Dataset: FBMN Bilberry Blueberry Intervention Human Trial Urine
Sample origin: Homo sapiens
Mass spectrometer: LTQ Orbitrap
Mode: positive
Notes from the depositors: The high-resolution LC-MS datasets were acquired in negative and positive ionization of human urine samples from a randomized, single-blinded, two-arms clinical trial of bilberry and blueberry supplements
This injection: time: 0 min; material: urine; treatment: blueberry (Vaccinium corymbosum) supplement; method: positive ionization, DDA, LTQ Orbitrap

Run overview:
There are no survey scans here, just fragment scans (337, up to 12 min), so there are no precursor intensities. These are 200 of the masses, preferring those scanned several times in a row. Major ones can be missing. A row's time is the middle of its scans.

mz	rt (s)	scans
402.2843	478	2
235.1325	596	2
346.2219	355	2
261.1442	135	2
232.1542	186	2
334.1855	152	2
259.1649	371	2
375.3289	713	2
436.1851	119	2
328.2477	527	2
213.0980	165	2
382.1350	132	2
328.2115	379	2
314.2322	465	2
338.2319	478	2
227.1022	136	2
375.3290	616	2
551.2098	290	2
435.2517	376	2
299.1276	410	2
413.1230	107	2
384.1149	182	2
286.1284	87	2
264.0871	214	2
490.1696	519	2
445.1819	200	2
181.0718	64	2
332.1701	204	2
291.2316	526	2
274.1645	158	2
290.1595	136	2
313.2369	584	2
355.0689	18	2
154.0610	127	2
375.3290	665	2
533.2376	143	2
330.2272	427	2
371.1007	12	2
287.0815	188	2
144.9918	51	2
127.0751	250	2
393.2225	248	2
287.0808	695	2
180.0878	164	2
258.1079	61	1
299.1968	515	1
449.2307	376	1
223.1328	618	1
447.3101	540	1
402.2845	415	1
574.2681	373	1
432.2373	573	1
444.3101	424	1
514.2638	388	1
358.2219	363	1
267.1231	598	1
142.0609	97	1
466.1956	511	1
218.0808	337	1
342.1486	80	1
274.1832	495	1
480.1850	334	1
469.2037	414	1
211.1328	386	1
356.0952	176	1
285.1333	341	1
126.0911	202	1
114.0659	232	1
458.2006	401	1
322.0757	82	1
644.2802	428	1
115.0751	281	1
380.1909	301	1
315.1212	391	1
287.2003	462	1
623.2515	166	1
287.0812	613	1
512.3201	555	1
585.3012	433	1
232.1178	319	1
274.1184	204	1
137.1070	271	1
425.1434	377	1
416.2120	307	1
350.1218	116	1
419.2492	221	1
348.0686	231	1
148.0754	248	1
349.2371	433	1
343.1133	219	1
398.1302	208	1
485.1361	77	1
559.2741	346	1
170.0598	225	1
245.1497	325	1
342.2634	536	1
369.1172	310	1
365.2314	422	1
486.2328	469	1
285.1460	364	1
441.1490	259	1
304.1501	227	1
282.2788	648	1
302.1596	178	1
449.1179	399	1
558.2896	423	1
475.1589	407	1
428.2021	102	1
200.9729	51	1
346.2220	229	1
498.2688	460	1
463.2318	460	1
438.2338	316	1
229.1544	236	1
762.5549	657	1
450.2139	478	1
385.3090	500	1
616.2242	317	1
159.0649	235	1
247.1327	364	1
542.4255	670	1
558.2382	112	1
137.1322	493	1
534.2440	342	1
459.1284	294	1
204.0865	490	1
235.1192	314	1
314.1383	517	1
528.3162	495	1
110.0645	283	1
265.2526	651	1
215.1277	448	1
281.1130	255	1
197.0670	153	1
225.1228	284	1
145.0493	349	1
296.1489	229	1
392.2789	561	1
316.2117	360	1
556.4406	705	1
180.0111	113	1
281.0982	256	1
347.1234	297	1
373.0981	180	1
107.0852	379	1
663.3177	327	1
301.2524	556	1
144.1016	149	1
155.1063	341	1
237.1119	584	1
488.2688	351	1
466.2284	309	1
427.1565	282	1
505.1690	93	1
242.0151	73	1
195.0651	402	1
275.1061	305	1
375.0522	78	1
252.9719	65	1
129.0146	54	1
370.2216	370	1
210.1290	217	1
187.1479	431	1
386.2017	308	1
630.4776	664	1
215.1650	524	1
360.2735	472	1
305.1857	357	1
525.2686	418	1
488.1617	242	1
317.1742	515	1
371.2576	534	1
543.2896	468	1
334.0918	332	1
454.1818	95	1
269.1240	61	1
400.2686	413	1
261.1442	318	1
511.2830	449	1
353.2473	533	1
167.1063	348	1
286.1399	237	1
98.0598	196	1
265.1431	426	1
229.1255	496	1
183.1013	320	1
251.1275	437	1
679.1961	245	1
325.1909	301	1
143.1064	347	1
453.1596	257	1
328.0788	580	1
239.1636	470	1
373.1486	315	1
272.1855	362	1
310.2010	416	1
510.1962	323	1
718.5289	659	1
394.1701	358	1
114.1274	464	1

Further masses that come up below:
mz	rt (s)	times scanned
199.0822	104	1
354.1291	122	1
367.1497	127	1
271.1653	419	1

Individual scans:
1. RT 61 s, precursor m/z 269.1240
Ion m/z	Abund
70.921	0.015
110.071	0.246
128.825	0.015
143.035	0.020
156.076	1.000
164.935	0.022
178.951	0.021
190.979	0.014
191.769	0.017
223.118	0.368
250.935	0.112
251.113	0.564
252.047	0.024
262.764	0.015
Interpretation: Likely N-Acetyl-L-carnosine, CC(=O)NCCC(=O)NC(Cc1cnc[nH]1)C(=O)O (C11H16N4O4, [M+H]+). Confidence 0.88.
Assigned peaks: m/z 251.113 C11H15N4O3+ (loss of H2O); m/z 223.118 C10H15N4O2+ (loss of CH2O2); m/z 156.076 C6H10N3O2+ (piece *NC(Cc1cnc[nH]1)C(=O)O); m/z 110.071 C5H8N3+ histidine immonium
Possible structures for C11H16N4O4 [M+H]+ (probability): N-Acetyl-L-carnosine, CC(=O)NCCC(=O)NC(Cc1cnc[nH]1)C(=O)O: 88%; none of these: 12%

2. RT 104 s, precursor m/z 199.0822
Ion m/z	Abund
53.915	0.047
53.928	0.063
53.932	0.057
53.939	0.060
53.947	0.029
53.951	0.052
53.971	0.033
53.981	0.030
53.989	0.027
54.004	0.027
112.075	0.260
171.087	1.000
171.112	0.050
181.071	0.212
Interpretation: Likely 6-Amino-5-formamido-1,3-dimethyluracil, Cn1c(N)c(NC=O)c(=O)n(C)c1=O (C7H10N4O3, [M+H]+). Confidence 0.83.
Assigned peaks: m/z 181.071 C7H9N4O2+ (loss of H2O); m/z 171.087 C6H11N4O2+ (loss of CO); m/z 112.075 C6H10NO+ (loss of CHN3O2)
Possible structures for C7H10N4O3 [M+H]+ (probability): 6-Amino-5-formamido-1,3-dimethyluracil, Cn1c(N)c(NC=O)c(=O)n(C)c1=O: 83%; none of these: 17%

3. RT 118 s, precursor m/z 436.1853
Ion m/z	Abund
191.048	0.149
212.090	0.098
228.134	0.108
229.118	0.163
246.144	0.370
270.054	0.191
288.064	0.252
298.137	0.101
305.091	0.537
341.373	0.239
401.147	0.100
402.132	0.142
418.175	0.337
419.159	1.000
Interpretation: Ion C16H30N5O7S+, likely [M+H]+ of C16H29N5O7S; structure open. Confidence 0.95. Class: Polypeptides.
Assigned peaks: m/z 419.159 C16H27N4O7S+ (loss of NH3); m/z 418.175 C16H28N5O6S+ (loss of H2O); m/z 401.147 C16H25N4O6S+ (loss of H2O + NH3); m/z 305.091 C10H17N4O5S+; m/z 288.064 C10H14N3O5S+; m/z 246.144 C10H20N3O4+; m/z 229.118 C10H17N2O4+; m/z 228.134 C10H18N3O3+; m/z 191.048 C6H11N2O3S+
Possible structures for C16H29N5O7S [M+H]+ (probability): CC(C)CC(NC(=O)C(CC(N)=O)NC(=O)C(CO)NC(=O)C(N)CS)C(=O)O (in silico): 6%; CCC(C)C(NC(=O)C(CC(N)=O)NC(=O)C(CO)NC(=O)C(N)CS)C(=O)O (in silico): 4%; none of these: 90%

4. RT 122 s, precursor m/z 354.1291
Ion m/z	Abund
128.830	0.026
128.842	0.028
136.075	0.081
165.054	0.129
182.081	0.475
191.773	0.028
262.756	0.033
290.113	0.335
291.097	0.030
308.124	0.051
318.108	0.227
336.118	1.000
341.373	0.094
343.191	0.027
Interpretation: [M+H]+ of C15H19N3O7; a weak lead is Asp-Gly-Tyr, NC(CC(=O)O)C(=O)NCC(=O)NC(Cc1ccc(O)cc1)C(=O)O or something close to it. Confidence 0.60.
Assigned peaks: m/z 336.118 C15H18N3O6+ (loss of H2O); m/z 318.108 C15H16N3O5+ (loss of 2 H2O); m/z 308.124 C14H18N3O5+ (loss of CH2O2); m/z 290.113 C14H16N3O4+ (loss of CH2O2 + H2O); m/z 182.081 C9H12NO3+; m/z 165.054 C9H9O3+; m/z 136.075 C8H10NO+

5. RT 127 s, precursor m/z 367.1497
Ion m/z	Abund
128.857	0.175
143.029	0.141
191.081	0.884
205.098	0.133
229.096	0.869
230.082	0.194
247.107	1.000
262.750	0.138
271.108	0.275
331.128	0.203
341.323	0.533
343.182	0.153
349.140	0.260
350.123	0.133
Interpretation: Likely Tryptophan 2-C-mannoside, NC(Cc1c(C2OC(CO)C(O)C(O)C2O)[nH]c2ccccc12)C(=O)O (C17H22N2O7, [M+H]+). Confidence 0.75.
Assigned peaks: m/z 350.123 C17H20NO7+ (loss of NH3); m/z 331.128 C17H19N2O5+ (loss of 2 H2O); m/z 271.108 C15H15N2O3+; m/z 247.107 C13H15N2O3+; m/z 230.082 C13H12NO3+; m/z 229.096 C13H13N2O2+; m/z 205.098 C11H13N2O2+ (piece *c1[nH]c2ccccc2c1CC(N)C(=O)O); m/z 191.081 C10H11N2O2+
Possible structures for C17H22N2O7 [M+H]+ (probability): Tryptophan 2-C-mannoside, NC(Cc1c(C2OC(CO)C(O)C(O)C2O)[nH]c2ccccc12)C(=O)O: 75%; 1-beta-D-Glucopyranosyl-L-tryptophan, NC(Cc1cn(C2OC(CO)C(O)C(O)C2O)c2ccccc12)C(=O)O: 15%; none of these: 10%

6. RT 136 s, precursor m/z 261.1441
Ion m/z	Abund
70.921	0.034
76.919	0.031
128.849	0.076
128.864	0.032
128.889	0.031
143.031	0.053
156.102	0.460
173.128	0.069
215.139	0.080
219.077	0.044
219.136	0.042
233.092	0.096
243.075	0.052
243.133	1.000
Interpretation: Ion C11H21N2O5+, likely [M+H]+ of C11H20N2O5; structure open. A better scan would help confirm this. Confidence 0.74.
Assigned peaks: m/z 243.133 C11H19N2O4+ (loss of H2O); m/z 215.139 C10H19N2O3+ (loss of CH2O2); m/z 173.128 C8H17N2O2+ (loss of C3H4O3); m/z 156.102 C8H14NO2+

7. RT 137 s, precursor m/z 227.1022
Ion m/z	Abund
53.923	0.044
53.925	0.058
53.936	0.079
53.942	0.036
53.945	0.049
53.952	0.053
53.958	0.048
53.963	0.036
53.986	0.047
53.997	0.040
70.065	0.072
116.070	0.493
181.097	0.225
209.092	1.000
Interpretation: Ion C10H15N2O4+, likely [M+H]+ of C10H14N2O4; structure open. Confidence 0.90. Class: Carboxylic acids and derivatives.
Assigned peaks: m/z 209.092 C10H13N2O3+ (loss of H2O); m/z 181.097 C9H13N2O2+ (loss of CH2O2); m/z 116.070 C5H10NO2+; m/z 70.065 C4H8N+; m/z 53.997 C2NO+

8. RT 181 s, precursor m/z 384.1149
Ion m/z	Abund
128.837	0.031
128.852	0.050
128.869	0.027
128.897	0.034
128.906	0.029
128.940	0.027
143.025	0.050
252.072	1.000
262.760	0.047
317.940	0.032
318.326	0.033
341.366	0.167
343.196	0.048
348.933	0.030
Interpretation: Likely S-N6-succinyladenosine, O=C(O)CC(Nc1ncnc2c1ncn2C1OC(CO)C(O)C1O)C(=O)O (C14H17N5O8, [M+H]+). Confidence 0.83.
Assigned peaks: m/z 252.072 C9H10N5O4+ (piece *n1cnc2c(NC(CC(=O)O)C(=O)O)ncnc21)
Possible structures for C14H17N5O8 [M+H]+ (probability): S-N6-succinyladenosine, O=C(O)CC(Nc1ncnc2c1ncn2C1OC(CO)C(O)C1O)C(=O)O: 83%; none of these: 17%

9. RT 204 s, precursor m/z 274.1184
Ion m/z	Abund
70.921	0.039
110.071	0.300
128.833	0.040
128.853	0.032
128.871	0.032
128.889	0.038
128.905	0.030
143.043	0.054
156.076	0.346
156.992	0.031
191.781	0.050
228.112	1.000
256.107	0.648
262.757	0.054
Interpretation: [M+H]+ of C14H15N3O3; a weak lead is O=C(Cc1ccccc1)NC(Cc1cnc[nH]1)C(=O)O or something close to it. Confidence 0.56. Class: Carboxylic acids and derivatives.
Assigned peaks: m/z 256.107 C14H14N3O2+ (loss of H2O); m/z 228.112 C13H14N3O+ (loss of CH2O2); m/z 156.076 C6H10N3O2+; m/z 110.071 C5H8N3+
Possible structures for C14H15N3O3 [M+H]+ (probability): O=C(Cc1ccccc1)NC(Cc1cnc[nH]1)C(=O)O: 15%; none of these: 85%

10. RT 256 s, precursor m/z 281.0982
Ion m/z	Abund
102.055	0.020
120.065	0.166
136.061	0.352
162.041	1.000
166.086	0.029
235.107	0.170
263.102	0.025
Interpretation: Tentatively 3-hydroxy-2-(7H-purin-6-ylcarbamoylamino)butanoic acid, CC(O)C(NC(=O)Nc1ncnc2nc[nH]c12)C(=O)O (C10H12N6O4, [M+H]+). Confidence 0.64.
Assigned peaks: m/z 162.041 C6H4N5O+; m/z 136.061 C5H6N5+; m/z 120.065 C4H10NO3+
Possible structures for C10H12N6O4 [M+H]+ (probability): 3-hydroxy-2-(7H-purin-6-ylcarbamoylamino)butanoic acid, CC(O)C(NC(=O)Nc1ncnc2nc[nH]c12)C(=O)O: 64%; none of these: 36%

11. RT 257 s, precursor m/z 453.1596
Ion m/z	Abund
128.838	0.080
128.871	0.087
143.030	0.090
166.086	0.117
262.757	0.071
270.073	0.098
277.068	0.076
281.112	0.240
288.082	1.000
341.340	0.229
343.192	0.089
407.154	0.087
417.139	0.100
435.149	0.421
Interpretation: Tentatively O=C(O)CCC(CCCCNS(=O)(=O)c1ccc(Cl)cc1)CCCc1cccnc1 (C22H29ClN2O4S, [M+H]+). A better scan would help confirm this. Confidence 0.58.
Assigned peaks: m/z 435.149 C22H28ClN2O3S+ (loss of H2O); m/z 417.139 C22H26ClN2O2S+ (loss of 2 H2O); m/z 407.154 C21H28ClN2O2S+ (loss of CH2O2); m/z 343.192 C21H28ClN2+; m/z 288.082 C13H19ClNO2S+; m/z 281.112 C16H22ClS+; m/z 166.086 C9H12NO2+
Possible structures for C22H29ClN2O4S [M+H]+ (probability): O=C(O)CCC(CCCCNS(=O)(=O)c1ccc(Cl)cc1)CCCc1cccnc1: 58%; none of these: 42%

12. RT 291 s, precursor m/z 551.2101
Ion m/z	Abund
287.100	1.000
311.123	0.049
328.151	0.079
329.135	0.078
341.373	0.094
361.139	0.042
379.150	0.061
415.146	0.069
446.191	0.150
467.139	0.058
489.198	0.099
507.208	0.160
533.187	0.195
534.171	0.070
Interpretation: Likely Phenylacetylglutamine, NC(=O)CCC(NC(=O)Cc1ccccc1)C(=O)O (C13H16N2O4, [2M+Na]+). This ion alone may not settle the call. Confidence 0.71.
Assigned peaks: m/z 415.146 C19H24N2NaO7+; m/z 328.151 C17H23NNaO4+; m/z 311.123 C14H19N2O6+; m/z 287.100 C13H16N2NaO4+

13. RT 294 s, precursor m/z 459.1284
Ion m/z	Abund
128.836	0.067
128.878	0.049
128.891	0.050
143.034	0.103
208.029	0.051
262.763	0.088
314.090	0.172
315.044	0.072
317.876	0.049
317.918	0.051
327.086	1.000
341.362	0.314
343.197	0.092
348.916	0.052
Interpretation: Tentatively CSc1nc(NC(=O)NC(C(=O)O)C(C)O)c2ncn(C3OC(CO)C(O)C3O)c2n1 (C16H22N6O8S, [M+H]+). A better scan would help confirm this. Confidence 0.66.
Assigned peaks: m/z 327.086 C11H15N6O4S+; m/z 208.029 C7H6N5OS+
Possible structures for C16H22N6O8S [M+H]+ (probability): CSc1nc(NC(=O)NC(C(=O)O)C(C)O)c2ncn(C3OC(CO)C(O)C3O)c2n1: 66%; none of these: 34%

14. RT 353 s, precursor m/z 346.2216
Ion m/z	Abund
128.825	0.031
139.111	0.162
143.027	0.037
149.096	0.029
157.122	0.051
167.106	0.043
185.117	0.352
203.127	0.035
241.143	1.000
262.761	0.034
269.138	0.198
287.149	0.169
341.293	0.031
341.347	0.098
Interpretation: Ion C17H32NO6+, likely [M+NH4]+ of C17H28O6; structure open. Confidence 0.92.
Assigned peaks: m/z 287.149 C14H23O6+ (loss of C3H9N); m/z 269.138 C14H21O5+; m/z 241.143 C13H21O4+; m/z 185.117 C10H17O3+; m/z 167.106 C10H15O2+; m/z 157.122 C9H17O2+; m/z 139.111 C9H15O+

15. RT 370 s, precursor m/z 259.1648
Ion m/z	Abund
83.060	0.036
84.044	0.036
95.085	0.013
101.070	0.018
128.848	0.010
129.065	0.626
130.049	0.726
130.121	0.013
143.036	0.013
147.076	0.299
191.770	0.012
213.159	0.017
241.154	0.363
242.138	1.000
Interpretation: [M+H]+ of C12H22N2O4; probably Gln-C7:0, CCCCCCC(=O)NC(CCC(N)=O)C(=O)O or a near isomer. Confidence 0.74. Class: Carboxylic acids and derivatives.
Assigned peaks: m/z 242.138 C12H20NO4+ (loss of NH3); m/z 241.154 C12H21N2O3+ (loss of H2O); m/z 147.076 C5H11N2O3+; m/z 130.049 C5H8NO3+; m/z 129.065 C5H9N2O2+
Possible structures for C12H22N2O4 [M+H]+ (probability): Gln-C7:0, CCCCCCC(=O)NC(CCC(N)=O)C(=O)O: 50%; none of these: 50%

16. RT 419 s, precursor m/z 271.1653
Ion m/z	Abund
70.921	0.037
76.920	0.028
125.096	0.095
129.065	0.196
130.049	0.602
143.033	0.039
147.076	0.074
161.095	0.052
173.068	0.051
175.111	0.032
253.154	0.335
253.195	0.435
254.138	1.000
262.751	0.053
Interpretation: Likely the lipid FA 8:1 amide of glutamine (C13H22N2O4, [M+H]+). Confidence 0.71.
Assigned peaks: m/z 254.138 C13H20NO4+ (loss of NH3); m/z 253.154 C13H21N2O3+ (loss of H2O); m/z 161.095 C11H13O+; m/z 147.076 C5H11N2O3+; m/z 130.049 C5H8NO3+; m/z 129.065 C5H9N2O2+; m/z 125.096 C8H13O+

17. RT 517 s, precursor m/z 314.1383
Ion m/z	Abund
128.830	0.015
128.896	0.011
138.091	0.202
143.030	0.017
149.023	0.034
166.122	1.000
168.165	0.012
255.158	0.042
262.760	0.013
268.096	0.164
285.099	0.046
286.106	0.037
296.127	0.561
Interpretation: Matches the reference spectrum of 2-[4-(Diethylamino)-2-hydroxybenzoyl]benzoic acid. Formula C18H19NO4, ion [M+H]+, structure CCN(CC)c1ccc(C(=O)c2ccccc2C(=O)O)c(O)c1.
Assigned peaks: m/z 296.127 C18H18NO3+ (loss of H2O); m/z 268.096 C16H14NO3+ (loss of C2H6O); m/z 166.122 C10H16NO+ (piece *c1ccc(N(CC)CC)cc1O); m/z 149.023 C8H5O3+ (piece *C(=O)c1ccccc1C(=O)O); m/z 138.091 C8H12NO+

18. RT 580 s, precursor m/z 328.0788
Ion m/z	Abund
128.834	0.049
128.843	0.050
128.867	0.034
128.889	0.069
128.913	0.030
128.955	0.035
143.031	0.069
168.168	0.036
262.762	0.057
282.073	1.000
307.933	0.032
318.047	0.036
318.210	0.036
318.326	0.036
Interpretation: Likely Fluazifop, CC(Oc1ccc(Oc2ccc(C(F)(F)F)cn2)cc1)C(=O)O (C15H12F3NO4, [M+H]+). Confidence 0.87.
Assigned peaks: m/z 282.073 C14H11F3NO2+ (loss of CH2O2)
Possible structures for C15H12F3NO4 [M+H]+ (probability): Fluazifop, CC(Oc1ccc(Oc2ccc(C(F)(F)F)cn2)cc1)C(=O)O: 87%; none of these: 13%

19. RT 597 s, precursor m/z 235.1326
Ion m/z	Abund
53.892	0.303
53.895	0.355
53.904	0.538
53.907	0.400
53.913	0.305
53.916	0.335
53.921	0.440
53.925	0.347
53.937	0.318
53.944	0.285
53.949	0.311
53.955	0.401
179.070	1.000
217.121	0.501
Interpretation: Ion C14H19O3+, likely [M+H]+ of C14H18O3; structure open. Much of the strong signal is not assigned to this ion.

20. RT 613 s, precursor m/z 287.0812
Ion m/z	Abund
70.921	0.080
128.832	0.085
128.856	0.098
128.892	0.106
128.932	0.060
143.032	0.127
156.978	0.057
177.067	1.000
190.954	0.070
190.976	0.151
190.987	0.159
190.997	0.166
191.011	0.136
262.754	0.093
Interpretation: Tentatively CCC1(COP(C)(=O)OC)COP(C)(=O)OC1 (C9H20O6P2, [M+H]+). A better scan would help confirm this. Confidence 0.59.
Assigned peaks: m/z 190.987 C2H9O6P2+ (loss of C7H12); m/z 177.067 C7H14O3P+
Possible structures for C9H20O6P2 [M+H]+ (probability): CCC1(COP(C)(=O)OC)COP(C)(=O)OC1: 59%; none of these: 41%

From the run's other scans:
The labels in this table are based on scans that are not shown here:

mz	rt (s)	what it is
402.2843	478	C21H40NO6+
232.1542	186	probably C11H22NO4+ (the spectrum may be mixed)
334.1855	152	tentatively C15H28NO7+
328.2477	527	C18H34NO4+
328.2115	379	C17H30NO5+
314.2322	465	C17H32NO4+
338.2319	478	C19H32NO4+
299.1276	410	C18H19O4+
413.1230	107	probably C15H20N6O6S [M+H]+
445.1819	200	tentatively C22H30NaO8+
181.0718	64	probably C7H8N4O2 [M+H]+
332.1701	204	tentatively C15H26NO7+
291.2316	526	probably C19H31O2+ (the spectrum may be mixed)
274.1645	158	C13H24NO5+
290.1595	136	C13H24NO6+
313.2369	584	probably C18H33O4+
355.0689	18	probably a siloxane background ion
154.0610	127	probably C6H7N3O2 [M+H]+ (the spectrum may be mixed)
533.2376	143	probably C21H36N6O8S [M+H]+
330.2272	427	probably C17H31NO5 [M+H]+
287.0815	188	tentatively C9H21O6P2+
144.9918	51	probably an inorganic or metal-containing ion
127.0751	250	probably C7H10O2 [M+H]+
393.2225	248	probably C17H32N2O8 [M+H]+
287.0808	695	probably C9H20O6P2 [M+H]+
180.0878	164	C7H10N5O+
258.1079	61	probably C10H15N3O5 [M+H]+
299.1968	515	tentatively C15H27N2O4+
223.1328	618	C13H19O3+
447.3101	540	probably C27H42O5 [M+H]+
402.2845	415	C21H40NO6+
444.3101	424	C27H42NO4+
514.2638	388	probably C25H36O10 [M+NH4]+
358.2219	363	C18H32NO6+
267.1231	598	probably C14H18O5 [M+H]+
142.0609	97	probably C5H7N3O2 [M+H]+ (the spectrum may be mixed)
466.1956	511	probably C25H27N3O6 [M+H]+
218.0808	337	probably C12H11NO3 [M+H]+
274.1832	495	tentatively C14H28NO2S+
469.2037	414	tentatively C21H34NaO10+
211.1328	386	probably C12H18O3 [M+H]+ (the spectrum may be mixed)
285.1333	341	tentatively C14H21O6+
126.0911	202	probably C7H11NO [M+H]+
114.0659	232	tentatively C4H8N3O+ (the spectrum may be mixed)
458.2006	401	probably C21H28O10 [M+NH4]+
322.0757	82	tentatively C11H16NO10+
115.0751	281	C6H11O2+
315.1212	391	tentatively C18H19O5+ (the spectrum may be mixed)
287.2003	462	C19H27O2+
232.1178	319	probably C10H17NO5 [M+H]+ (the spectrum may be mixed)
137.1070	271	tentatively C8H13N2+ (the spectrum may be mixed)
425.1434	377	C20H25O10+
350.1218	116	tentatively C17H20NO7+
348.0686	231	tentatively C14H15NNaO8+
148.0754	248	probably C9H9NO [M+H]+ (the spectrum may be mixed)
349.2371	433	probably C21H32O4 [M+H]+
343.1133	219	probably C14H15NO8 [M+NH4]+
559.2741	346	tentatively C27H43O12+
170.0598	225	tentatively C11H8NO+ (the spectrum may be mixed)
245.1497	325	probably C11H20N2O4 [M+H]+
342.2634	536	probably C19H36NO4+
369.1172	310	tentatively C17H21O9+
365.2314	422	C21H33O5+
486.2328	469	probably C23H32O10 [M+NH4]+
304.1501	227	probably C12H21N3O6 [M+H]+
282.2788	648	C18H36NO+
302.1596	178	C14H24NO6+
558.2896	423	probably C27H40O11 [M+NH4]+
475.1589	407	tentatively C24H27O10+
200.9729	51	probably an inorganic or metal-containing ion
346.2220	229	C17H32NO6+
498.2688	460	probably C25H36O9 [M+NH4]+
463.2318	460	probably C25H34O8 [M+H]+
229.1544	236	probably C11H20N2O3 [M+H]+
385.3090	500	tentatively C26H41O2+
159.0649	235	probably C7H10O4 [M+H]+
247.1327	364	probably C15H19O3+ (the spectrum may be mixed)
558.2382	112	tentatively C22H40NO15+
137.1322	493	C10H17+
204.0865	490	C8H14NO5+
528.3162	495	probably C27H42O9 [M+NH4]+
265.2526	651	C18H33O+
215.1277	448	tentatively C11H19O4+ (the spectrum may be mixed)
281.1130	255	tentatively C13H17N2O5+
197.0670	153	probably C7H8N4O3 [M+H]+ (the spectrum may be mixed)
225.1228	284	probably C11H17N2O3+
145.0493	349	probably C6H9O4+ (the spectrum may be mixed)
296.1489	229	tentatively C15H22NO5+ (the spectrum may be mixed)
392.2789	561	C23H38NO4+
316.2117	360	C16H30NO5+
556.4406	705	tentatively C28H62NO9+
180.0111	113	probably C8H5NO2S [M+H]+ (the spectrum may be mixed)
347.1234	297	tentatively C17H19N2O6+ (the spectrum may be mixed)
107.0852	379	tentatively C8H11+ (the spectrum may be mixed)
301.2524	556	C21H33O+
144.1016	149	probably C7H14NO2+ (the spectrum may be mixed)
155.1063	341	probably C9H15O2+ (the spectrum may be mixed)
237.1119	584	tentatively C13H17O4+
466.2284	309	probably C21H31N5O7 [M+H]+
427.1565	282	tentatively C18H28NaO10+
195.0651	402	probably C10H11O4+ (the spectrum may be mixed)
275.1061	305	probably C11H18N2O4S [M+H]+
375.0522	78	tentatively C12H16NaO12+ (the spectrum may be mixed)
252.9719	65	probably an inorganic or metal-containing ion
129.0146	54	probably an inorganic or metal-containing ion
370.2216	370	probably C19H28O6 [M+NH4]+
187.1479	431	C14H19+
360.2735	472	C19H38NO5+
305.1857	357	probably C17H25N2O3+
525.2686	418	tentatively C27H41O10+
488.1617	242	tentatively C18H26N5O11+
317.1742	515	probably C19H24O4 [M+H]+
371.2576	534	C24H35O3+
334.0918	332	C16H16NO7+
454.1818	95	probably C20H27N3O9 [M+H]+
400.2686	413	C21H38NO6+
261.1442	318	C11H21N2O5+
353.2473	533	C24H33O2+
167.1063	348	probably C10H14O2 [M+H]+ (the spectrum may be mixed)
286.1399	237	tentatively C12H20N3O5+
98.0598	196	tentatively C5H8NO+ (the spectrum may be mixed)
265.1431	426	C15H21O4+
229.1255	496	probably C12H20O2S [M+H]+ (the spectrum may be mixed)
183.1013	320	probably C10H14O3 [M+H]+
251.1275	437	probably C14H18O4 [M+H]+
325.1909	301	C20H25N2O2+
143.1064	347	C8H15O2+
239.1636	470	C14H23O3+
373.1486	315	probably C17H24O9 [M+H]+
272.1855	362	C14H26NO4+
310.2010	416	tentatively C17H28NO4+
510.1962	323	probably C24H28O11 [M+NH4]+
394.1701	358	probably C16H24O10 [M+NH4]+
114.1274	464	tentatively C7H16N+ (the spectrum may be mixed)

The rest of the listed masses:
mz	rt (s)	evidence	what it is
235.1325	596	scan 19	probably C14H18O3 [M+H]+ (the spectrum may be mixed)
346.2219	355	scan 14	probably C17H28O6 [M+NH4]+
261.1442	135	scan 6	probably C11H20N2O5 [M+H]+
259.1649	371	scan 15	likely Gln-C7:0 or an isomer, C12H22N2O4 [M+H]+
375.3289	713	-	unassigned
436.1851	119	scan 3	probably C16H29N5O7S [M+H]+
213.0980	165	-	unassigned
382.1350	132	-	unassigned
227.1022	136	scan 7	probably C10H14N2O4 [M+H]+
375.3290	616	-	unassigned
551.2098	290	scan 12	likely Phenylacetylglutamine, C13H16N2O4 [2M+Na]+
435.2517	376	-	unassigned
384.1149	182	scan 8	likely S-N6-succinyladenosine, C14H17N5O8 [M+H]+
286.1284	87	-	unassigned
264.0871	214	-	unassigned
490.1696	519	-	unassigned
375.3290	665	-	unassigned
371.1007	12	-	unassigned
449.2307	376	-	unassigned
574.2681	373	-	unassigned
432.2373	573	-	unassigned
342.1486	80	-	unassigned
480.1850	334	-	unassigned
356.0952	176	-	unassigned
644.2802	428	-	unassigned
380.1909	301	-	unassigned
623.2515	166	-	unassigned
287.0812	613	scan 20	tentatively CCC1(COP(C)(=O)OC)COP(C)(=O)OC1, C9H20O6P2 [M+H]+, usually a lab contaminant
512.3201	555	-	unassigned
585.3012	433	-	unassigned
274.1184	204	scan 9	tentatively O=C(Cc1ccccc1)NC(Cc1cnc[nH]1)C(=O)O or an isomer, C14H15N3O3 [M+H]+
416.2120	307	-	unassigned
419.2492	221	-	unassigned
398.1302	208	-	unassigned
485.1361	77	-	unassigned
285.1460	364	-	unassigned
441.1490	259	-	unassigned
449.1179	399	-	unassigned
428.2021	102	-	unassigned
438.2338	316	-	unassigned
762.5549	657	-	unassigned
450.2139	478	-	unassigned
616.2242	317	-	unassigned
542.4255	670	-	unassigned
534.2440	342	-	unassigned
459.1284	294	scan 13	tentatively CSc1nc(NC(=O)NC(C(=O)O)C(C)O)c2ncn(C3OC(CO)C(O)C3O)c2n1, C16H22N6O8S [M+H]+
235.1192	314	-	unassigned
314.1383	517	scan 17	putatively 2-[4-(Diethylamino)-2-hydroxybenzoyl]benzoic acid, C18H19NO4 [M+H]+, usually a lab contaminant
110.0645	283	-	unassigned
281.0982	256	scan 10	tentatively 3-hydroxy-2-(7H-purin-6-ylcarbamoylamino)butanoic acid, C10H12N6O4 [M+H]+
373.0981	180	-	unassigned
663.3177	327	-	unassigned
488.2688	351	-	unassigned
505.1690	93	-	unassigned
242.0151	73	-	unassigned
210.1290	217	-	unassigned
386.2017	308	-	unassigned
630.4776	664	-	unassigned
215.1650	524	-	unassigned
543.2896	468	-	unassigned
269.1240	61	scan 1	likely N-Acetyl-L-carnosine, C11H16N4O4 [M+H]+
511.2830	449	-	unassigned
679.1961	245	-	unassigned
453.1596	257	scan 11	tentatively O=C(O)CCC(CCCCNS(=O)(=O)c1ccc(Cl)cc1)CCCc1cccnc1, C22H29ClN2O4S [M+H]+
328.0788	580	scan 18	likely Fluazifop, C15H12F3NO4 [M+H]+
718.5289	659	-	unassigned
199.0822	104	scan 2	likely 6-Amino-5-formamido-1,3-dimethyluracil, C7H10N4O3 [M+H]+
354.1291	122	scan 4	tentatively Asp-Gly-Tyr or an isomer, C15H19N3O7 [M+H]+
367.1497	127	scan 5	likely Tryptophan 2-C-mannoside, C17H22N2O7 [M+H]+
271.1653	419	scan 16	likely FA 8:1 amide of glutamine, C13H22N2O4 [M+H]+

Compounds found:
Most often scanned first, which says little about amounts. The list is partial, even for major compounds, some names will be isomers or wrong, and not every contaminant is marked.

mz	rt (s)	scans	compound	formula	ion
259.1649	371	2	likely Gln-C7:0 or an isomer	C12H22N2O4	[M+H]+
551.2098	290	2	likely Phenylacetylglutamine	C13H16N2O4	[2M+Na]+
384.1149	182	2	likely S-N6-succinyladenosine	C14H17N5O8	[M+H]+
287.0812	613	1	tentatively CCC1(COP(C)(=O)OC)COP(C)(=O)OC1, usually a lab contaminant	C9H20O6P2	[M+H]+
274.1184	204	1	tentatively O=C(Cc1ccccc1)NC(Cc1cnc[nH]1)C(=O)O or an isomer	C14H15N3O3	[M+H]+
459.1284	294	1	tentatively CSc1nc(NC(=O)NC(C(=O)O)C(C)O)c2ncn(C3OC(CO)C(O)C3O)c2n1	C16H22N6O8S	[M+H]+
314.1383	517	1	putatively 2-[4-(Diethylamino)-2-hydroxybenzoyl]benzoic acid, usually a lab contaminant	C18H19NO4	[M+H]+
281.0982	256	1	tentatively 3-hydroxy-2-(7H-purin-6-ylcarbamoylamino)butanoic acid	C10H12N6O4	[M+H]+
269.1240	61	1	likely N-Acetyl-L-carnosine	C11H16N4O4	[M+H]+
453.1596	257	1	tentatively O=C(O)CCC(CCCCNS(=O)(=O)c1ccc(Cl)cc1)CCCc1cccnc1	C22H29ClN2O4S	[M+H]+
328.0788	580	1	likely Fluazifop	C15H12F3NO4	[M+H]+
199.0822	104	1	likely 6-Amino-5-formamido-1,3-dimethyluracil	C7H10N4O3	[M+H]+
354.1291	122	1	tentatively Asp-Gly-Tyr or an isomer	C15H19N3O7	[M+H]+
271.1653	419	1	likely FA 8:1 amide of glutamine	C13H22N2O4	[M+H]+
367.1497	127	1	likely Tryptophan 2-C-mannoside	C17H22N2O7	[M+H]+